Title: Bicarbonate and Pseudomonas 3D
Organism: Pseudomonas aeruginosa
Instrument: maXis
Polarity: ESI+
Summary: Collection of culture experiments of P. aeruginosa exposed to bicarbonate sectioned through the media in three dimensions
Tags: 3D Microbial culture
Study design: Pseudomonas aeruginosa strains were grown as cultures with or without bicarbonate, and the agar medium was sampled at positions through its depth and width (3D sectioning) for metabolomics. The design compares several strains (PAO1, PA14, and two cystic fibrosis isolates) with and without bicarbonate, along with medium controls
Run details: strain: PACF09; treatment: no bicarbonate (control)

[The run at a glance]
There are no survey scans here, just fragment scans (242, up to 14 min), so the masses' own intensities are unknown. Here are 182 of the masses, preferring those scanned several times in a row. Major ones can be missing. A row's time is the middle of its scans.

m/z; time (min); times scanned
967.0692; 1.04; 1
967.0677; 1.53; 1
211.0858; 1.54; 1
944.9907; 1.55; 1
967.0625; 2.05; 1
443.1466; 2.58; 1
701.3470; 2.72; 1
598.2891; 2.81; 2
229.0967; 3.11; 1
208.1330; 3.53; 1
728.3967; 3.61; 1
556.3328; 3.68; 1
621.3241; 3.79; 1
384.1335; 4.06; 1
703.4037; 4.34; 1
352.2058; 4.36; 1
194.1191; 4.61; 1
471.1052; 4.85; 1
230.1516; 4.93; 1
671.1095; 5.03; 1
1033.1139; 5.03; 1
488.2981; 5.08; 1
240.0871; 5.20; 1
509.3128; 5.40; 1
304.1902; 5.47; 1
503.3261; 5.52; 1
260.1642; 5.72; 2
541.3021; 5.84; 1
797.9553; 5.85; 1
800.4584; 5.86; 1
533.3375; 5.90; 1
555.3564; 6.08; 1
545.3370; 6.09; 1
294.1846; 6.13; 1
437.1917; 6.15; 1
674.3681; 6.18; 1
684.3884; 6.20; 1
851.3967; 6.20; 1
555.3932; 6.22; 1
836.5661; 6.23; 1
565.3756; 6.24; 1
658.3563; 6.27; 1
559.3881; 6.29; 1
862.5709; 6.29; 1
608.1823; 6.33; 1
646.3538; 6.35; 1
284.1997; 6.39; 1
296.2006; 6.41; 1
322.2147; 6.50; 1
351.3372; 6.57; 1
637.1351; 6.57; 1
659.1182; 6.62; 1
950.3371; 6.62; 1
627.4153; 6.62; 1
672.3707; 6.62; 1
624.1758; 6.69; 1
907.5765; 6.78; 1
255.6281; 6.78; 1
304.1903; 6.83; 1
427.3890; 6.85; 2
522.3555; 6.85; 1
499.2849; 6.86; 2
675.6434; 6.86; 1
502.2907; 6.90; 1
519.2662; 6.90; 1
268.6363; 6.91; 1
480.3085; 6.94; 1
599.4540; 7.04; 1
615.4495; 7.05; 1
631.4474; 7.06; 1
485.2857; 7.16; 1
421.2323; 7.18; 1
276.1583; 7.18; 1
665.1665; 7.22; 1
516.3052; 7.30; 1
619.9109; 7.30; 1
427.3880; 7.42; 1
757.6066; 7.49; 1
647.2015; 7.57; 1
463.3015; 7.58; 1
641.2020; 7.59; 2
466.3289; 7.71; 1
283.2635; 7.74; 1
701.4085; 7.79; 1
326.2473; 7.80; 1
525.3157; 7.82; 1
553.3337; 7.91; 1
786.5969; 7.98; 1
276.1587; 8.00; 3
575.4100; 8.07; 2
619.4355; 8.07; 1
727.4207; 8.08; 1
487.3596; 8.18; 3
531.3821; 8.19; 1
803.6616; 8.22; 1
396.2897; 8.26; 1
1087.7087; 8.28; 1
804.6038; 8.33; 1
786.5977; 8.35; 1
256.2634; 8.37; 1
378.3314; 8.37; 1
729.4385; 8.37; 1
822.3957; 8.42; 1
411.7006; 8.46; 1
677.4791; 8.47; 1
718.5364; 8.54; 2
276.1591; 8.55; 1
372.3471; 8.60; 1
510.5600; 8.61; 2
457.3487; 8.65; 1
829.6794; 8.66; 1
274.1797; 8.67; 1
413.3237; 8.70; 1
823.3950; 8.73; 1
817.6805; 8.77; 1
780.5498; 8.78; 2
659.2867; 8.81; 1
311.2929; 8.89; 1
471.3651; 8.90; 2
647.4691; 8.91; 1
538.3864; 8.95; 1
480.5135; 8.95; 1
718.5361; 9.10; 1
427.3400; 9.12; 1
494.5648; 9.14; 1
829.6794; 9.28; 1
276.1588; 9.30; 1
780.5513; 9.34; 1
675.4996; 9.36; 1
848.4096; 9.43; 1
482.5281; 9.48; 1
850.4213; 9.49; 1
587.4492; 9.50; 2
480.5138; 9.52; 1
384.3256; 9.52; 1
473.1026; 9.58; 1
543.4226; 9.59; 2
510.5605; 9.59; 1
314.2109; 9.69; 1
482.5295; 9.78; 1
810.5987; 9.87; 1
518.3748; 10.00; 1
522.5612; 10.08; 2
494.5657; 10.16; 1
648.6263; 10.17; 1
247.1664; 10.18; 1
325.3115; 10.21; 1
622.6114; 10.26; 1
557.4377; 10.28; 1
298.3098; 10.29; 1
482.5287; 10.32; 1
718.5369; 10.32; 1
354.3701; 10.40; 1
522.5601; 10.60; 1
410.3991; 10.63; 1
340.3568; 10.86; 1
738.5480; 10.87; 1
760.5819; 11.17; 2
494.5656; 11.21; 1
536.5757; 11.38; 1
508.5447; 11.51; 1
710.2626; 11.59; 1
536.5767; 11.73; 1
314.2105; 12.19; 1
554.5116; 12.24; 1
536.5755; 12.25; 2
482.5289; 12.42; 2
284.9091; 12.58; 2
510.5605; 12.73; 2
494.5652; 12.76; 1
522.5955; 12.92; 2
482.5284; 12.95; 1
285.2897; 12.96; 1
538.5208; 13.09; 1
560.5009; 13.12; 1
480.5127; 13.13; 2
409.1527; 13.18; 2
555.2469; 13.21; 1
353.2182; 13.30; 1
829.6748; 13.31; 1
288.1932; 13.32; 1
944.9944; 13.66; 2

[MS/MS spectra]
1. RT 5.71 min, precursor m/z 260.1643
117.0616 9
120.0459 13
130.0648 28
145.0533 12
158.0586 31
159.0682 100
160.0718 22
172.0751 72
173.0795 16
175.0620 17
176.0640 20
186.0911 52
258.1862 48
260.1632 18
Likely formula C16H21NO2 ([M+H]+, ion C16H22NO2+).
Peak assignments: 130.0648 C9H8N+; 158.0586 C10H8NO+; 159.0682 C10H9NO+•; 172.0751 C11H10NO+ (loss of C5H12O); 175.0620 C10H9NO2+•; 186.0911 C12H12NO+ (loss of C4H10O); 260.1632 C16H22NO2+ (precursor)

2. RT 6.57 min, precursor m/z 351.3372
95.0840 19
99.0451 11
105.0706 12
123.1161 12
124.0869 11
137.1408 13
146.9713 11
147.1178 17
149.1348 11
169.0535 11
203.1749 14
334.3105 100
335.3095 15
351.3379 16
A weak lead: FA 18:2 amide of putrescine, C22H42N2O, [M+H]+.
Peak assignments: 105.0706 C8H9+; 123.1161 C9H15+; 147.1178 C11H15+; 334.3105 C22H40NO+ (loss of NH3); 351.3379 C22H43N2O+ (precursor)

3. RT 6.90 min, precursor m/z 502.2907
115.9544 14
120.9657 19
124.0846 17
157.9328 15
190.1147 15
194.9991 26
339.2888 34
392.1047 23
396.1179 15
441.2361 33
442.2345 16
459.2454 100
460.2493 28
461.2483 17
Likely the lipid LPE 18:1 (C23H46NO7P, [M+Na]+).

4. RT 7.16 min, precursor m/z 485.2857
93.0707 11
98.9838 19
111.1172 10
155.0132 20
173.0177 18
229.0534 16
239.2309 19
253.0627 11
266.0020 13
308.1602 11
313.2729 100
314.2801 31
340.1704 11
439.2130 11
Likely the lipid LPG 16:0 (C22H45O9P, [M+H]+).
Peak assignments: 93.0707 C7H9+; 98.9838 H4O4P+; 111.1172 C8H15+; 313.2729 C19H37O3+

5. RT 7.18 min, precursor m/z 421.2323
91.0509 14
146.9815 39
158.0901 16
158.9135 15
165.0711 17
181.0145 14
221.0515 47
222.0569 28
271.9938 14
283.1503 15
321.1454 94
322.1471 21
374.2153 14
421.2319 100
Tentatively Tri(butoxyethyl)phosphate, CCCCOCCOP(=O)(OCCOCCCC)OCCOCCCC (C18H39O7P, [M+Na]+).

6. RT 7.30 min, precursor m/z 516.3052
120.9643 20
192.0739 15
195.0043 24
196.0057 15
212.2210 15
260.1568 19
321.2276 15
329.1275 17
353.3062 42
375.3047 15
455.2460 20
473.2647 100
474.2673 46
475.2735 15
A weak lead: LPE 19:1, C24H48NO7P, [M+Na]+.

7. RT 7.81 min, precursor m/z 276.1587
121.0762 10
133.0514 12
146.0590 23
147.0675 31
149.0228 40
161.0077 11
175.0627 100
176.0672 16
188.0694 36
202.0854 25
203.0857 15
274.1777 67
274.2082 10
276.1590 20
Likely formula C16H21NO3 ([M+H]+, ion C16H22NO3+).
Possible structures for C16H21NO3 [M+H]+ (probability): 3-hydroxy-2-(7-hydroxyheptyl)-1H-quinolin-4-one, OCCCCCCCc1nc2ccccc2c(O)c1O (in silico), p=0.10; CCCC(O)CCCc1nc2ccccc2c(O)c1O (in silico), p=0.03; other, p=0.87
Peak assignments: 133.0514 C8H7NO+•; 146.0590 C9H8NO+; 147.0675 C9H9NO+•; 149.0228 C8H5O3+; 175.0627 C10H9NO2+•; 188.0694 C11H10NO2+ (loss of C5H12O); 202.0854 C12H12NO2+ (loss of C4H10O); 276.1590 C16H22NO3+ (precursor)

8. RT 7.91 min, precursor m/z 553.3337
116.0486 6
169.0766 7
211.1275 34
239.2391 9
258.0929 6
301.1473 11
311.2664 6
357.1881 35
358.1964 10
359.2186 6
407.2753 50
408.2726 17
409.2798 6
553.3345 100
Likely formula C28H50O9 ([M+Na]+, ion C28H50NaO9+). A better scan would help confirm this.
Possible structures for C28H50O9 [M+Na]+ (probability): CCCCCCC=CCC(CC(=O)OC(CCCCCCC)CC(=O)O)OC1OC(C)C(O)C(O)C1O, p=0.11; CCCCCCCC=CC(CC(=O)O)OC(=O)CC(CCCCCCC)OC1OC(C)C(O)C(O)C1O (in silico), p=0.10; other, p=0.79
Peak assignments: 301.1473 C11H25O9+; 359.2186 C20H32NaO4+; 407.2753 C22H40NaO5+; 553.3345 C28H50NaO9+ (precursor)

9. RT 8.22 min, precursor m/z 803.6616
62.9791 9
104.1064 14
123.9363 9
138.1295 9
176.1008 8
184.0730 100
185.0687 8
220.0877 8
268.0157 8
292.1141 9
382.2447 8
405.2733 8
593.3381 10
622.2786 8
Likely the lipid SM 40:0;O4 (C45H93N2O8P, [M+H-H2O]+).
Peak assignments: 104.1064 C5H14NO+; 184.0730 C5H15NO4P+; 185.0687 C4H14N2O4P+

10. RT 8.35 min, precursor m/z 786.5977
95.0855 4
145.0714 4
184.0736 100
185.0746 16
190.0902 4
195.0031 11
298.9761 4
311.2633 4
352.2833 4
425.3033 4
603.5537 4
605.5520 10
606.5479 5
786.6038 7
Fragments are those of a phosphatidylcholine. Mass fits PC 36:2, C44H84NO8P, as [M+H]+.
Peak assignments: 184.0736 C5H15NO4P+; 352.2833 C21H38NO3+; 606.5479 C38H72NO4+; 786.6038 C44H85NO8P+ (precursor)

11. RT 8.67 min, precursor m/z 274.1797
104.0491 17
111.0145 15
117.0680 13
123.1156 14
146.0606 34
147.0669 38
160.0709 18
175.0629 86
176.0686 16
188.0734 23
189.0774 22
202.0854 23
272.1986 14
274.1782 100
Likely formula C17H23NO2 ([M+H]+, ion C17H24NO2+).

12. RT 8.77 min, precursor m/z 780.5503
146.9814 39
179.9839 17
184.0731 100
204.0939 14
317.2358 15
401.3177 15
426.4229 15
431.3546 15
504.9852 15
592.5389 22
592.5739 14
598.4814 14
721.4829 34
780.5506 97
Likely the lipid PC 36:5 (C44H78NO8P, [M+H]+). A better scan would help confirm this.
Peak assignments: 184.0731 C5H15NO4P+; 317.2358 C20H31NO2+•; 431.3546 C28H47O3+; 721.4829 C41H70O8P+ (loss of C3H9N); 780.5506 C44H79NO8P+ (precursor)

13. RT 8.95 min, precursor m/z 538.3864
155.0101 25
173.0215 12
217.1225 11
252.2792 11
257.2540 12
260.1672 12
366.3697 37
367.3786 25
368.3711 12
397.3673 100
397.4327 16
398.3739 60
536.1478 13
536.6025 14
LPE 22:0, C27H56NO7P, [M+H]+; lysophosphatidylethanolamine by its class-specific fragments. Branching and the place of the chain on the backbone are not determined.
Peak assignments: 155.0101 C3H8O5P+; 173.0215 C3H10O6P+; 217.1225 C14H17O2+; 366.3697 C24H48NO+; 397.3673 C25H49O3+

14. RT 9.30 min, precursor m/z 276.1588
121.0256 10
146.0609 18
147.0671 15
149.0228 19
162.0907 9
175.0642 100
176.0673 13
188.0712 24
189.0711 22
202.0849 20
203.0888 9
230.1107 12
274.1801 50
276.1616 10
Likely formula C16H21NO3 ([M+H]+, ion C16H22NO3+).

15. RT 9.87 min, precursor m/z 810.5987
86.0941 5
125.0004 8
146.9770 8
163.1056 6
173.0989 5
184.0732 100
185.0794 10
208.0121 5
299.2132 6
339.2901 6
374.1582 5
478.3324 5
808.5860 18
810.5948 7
Likely the lipid PC 38:4 (C46H84NO8P, [M+H]+).
Peak assignments: 125.0004 C2H6O4P+; 184.0732 C5H15NO4P+; 339.2901 C21H39O3+; 810.5948 C46H85NO8P+ (precursor)

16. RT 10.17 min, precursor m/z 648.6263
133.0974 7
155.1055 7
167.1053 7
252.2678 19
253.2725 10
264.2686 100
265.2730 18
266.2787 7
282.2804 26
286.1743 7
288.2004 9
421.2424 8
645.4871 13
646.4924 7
Cer 18:1;O2/24:1, C42H81NO3, [M+H]+; ceramide by its class-specific fragments.
Peak assignments: 155.1055 C9H15O2+; 167.1053 C10H15O2+; 252.2678 C17H34N+; 264.2686 C18H34N+; 282.2804 C18H36NO+

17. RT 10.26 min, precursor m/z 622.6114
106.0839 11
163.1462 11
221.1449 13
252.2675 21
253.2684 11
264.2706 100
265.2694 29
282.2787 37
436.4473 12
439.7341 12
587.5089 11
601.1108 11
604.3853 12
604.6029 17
Fragments are those of a ceramide. Mass fits Cer 18:1;O2/22:0, C40H79NO3, as [M+H]+.
Peak assignments: 252.2675 C17H34N+; 282.2787 C18H36NO+; 436.4473 C29H58NO+; 604.6029 C40H78NO2+ (loss of H2O)

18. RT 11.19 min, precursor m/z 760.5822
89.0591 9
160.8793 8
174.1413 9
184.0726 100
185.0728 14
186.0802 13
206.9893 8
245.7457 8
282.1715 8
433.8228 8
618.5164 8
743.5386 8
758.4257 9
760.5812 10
Level 3: PC 34:1 | C42H82NO8P | [M+H]+. Only the total of carbons and double bonds is known.
Peak assignments: 184.0726 C5H15NO4P+; 282.1715 C15H24NO4+; 618.5164 C35H73NO5P+; 760.5812 C42H83NO8P+ (precursor)

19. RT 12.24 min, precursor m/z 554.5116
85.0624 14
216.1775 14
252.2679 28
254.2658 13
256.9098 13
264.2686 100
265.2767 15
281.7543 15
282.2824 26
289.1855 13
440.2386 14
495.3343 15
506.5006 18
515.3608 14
Likely the lipid Cer 34:1;O3 (C34H67NO4, [M+H]+). Some main peaks are unassigned, so the spectrum may be mixed.

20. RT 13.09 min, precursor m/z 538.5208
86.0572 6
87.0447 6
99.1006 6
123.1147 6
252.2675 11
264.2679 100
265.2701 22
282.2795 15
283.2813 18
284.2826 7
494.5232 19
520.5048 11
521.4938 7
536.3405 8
Level 3: Cer 18:1;O2/16:0 | C34H67NO3 | [M+H]+.
Peak assignments: 87.0447 C4H7O2+; 252.2675 C17H34N+; 264.2679 C18H34N+; 282.2795 C18H36NO+; 520.5048 C34H66NO2+ (loss of H2O); 521.4938 C34H65O3+ (loss of NH3)

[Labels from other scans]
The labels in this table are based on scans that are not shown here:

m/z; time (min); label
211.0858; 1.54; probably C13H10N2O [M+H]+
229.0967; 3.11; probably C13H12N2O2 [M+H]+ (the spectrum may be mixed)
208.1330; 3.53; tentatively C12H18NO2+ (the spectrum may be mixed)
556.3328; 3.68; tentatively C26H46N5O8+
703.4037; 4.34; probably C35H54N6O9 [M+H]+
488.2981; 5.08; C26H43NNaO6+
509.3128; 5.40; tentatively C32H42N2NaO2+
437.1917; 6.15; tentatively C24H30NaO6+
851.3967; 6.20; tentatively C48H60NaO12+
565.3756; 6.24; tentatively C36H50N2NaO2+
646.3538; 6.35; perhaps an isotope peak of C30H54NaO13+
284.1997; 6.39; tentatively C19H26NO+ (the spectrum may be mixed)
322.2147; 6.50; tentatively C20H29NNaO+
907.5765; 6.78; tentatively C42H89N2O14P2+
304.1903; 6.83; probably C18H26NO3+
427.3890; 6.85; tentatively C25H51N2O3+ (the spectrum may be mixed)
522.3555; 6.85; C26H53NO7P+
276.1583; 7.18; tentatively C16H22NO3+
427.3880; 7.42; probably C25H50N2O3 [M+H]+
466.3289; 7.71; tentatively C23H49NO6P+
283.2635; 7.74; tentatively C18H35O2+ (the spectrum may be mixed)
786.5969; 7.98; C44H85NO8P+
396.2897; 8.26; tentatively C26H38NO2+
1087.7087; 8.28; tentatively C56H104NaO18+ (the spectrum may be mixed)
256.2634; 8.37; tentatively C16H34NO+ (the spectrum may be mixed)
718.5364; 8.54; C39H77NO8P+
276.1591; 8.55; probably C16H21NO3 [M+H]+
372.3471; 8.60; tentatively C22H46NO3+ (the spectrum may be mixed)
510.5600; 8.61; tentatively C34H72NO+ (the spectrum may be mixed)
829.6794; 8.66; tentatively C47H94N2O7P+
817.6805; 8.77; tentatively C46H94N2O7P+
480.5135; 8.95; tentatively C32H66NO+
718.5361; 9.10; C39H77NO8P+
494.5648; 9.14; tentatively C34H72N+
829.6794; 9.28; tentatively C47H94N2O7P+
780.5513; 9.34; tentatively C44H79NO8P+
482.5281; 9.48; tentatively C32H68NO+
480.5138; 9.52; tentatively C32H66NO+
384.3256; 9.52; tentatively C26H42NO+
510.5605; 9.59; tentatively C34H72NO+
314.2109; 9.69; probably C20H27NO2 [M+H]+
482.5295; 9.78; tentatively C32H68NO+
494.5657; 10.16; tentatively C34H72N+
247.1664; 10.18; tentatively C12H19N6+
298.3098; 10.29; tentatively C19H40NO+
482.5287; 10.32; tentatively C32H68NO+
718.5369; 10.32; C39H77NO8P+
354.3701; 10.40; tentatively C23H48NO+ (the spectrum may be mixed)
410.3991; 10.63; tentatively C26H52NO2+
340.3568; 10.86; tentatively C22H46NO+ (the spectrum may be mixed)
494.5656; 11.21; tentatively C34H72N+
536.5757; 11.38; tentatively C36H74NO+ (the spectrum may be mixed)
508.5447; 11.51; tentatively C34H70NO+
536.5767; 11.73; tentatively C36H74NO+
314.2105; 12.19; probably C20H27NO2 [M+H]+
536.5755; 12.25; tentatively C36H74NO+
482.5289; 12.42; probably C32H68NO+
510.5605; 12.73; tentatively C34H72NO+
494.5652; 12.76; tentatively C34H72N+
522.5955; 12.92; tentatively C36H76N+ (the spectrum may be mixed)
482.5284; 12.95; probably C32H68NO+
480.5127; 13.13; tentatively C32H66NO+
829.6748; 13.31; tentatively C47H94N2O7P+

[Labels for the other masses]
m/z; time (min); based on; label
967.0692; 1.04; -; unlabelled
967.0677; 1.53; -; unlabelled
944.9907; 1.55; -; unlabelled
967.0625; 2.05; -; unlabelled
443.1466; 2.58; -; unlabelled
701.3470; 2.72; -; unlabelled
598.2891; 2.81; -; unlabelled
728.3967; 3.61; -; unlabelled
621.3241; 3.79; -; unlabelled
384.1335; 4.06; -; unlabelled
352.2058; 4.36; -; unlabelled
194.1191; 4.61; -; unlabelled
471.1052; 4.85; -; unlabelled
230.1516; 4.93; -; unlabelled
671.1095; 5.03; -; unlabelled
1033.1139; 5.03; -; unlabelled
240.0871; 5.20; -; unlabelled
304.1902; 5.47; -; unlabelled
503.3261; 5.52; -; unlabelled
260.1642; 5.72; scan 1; probably C16H21NO2 [M+H]+
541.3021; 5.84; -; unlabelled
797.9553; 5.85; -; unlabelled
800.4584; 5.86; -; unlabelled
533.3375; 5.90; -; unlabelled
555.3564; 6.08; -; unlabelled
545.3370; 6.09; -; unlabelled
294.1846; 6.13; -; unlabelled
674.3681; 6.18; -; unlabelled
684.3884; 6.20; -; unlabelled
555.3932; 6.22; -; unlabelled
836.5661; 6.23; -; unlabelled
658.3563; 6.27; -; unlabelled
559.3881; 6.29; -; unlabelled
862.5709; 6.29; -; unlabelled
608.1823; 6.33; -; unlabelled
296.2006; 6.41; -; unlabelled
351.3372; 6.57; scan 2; tentatively FA 18:2 amide of putrescine, C22H42N2O [M+H]+
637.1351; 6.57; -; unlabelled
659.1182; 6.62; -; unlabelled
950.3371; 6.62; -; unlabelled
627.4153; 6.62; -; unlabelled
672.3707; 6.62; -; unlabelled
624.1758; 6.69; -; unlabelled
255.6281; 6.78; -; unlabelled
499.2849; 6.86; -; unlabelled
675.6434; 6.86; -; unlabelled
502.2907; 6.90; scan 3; likely LPE 18:1, C23H46NO7P [M+Na]+
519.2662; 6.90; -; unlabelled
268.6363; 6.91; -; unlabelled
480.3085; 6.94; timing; probably [M+H]+ of the molecule that gives 502.2907 (likely LPE 18:1)
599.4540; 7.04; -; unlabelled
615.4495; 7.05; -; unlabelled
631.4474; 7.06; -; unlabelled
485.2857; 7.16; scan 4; likely LPG 16:0, C22H45O9P [M+H]+
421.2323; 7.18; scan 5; tentatively Tri(butoxyethyl)phosphate, C18H39O7P [M+Na]+, usually a lab contaminant
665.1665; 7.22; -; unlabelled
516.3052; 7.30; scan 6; tentatively LPE 19:1, C24H48NO7P [M+Na]+
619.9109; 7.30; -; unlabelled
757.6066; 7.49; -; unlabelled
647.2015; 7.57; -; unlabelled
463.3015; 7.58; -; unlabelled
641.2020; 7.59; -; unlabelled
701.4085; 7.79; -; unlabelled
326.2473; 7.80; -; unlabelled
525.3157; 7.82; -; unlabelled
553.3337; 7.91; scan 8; probably C28H50O9 [M+Na]+
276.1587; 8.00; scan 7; probably C16H21NO3 [M+H]+
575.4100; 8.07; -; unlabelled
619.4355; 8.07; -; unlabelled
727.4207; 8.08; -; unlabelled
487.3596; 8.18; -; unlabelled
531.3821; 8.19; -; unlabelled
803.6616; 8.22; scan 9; likely SM 40:0;O4, C45H93N2O8P [M+H-H2O]+
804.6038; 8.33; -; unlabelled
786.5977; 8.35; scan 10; PC 36:2, C44H84NO8P [M+H]+
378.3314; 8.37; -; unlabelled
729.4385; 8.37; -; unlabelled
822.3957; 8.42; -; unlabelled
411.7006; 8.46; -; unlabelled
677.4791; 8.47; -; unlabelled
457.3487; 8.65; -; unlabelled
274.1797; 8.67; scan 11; probably C17H23NO2 [M+H]+
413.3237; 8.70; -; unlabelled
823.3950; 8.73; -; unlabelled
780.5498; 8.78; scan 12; likely PC 36:5, C44H78NO8P [M+H]+
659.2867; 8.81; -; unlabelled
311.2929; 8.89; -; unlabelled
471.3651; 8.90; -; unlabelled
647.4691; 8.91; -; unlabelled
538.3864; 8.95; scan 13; LPE 22:0, C27H56NO7P [M+H]+
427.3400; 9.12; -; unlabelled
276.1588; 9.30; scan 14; probably C16H21NO3 [M+H]+
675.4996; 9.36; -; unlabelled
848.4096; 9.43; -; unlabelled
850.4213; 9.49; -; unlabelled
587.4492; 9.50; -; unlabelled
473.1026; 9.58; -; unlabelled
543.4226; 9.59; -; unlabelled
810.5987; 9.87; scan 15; likely PC 38:4, C46H84NO8P [M+H]+
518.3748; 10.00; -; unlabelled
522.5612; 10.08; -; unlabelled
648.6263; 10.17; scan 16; Cer 18:1;O2/24:1, C42H81NO3 [M+H]+
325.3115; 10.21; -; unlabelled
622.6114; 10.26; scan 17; Cer 18:1;O2/22:0, C40H79NO3 [M+H]+
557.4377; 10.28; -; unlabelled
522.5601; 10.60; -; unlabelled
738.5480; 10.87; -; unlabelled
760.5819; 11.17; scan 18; PC 34:1, C42H82NO8P [M+H]+
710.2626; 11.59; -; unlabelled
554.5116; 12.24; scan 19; likely Cer 34:1;O3, C34H67NO4 [M+H]+ (the spectrum may be mixed)
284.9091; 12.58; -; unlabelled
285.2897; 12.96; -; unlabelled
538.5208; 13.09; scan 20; Cer 18:1;O2/16:0, C34H67NO3 [M+H]+
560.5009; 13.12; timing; probably [M+Na]+ of the molecule that gives 538.5208 (Cer 18:1;O2/16:0)
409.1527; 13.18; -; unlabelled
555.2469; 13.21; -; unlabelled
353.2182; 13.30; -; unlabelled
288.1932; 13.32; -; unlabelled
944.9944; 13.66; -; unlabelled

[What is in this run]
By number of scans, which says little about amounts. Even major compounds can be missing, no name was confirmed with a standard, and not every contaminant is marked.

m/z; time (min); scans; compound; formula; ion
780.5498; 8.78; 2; likely PC 36:5; C44H78NO8P; [M+H]+
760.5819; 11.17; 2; PC 34:1; C42H82NO8P; [M+H]+
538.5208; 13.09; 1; Cer 18:1;O2/16:0; C34H67NO3; [M+H]+
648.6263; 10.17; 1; Cer 18:1;O2/24:1; C42H81NO3; [M+H]+
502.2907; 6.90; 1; likely LPE 18:1; C23H46NO7P; [M+Na]+
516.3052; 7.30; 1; tentatively LPE 19:1; C24H48NO7P; [M+Na]+
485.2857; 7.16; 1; likely LPG 16:0; C22H45O9P; [M+H]+
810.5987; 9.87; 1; likely PC 38:4; C46H84NO8P; [M+H]+
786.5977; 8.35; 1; PC 36:2; C44H84NO8P; [M+H]+
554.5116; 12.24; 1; likely Cer 34:1;O3 (the spectrum may be mixed); C34H67NO4; [M+H]+
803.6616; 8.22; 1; likely SM 40:0;O4; C45H93N2O8P; [M+H-H2O]+
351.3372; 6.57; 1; tentatively FA 18:2 amide of putrescine; C22H42N2O; [M+H]+
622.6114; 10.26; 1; Cer 18:1;O2/22:0; C40H79NO3; [M+H]+
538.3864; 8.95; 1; LPE 22:0; C27H56NO7P; [M+H]+
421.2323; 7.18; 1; tentatively Tri(butoxyethyl)phosphate, usually a lab contaminant; C18H39O7P; [M+Na]+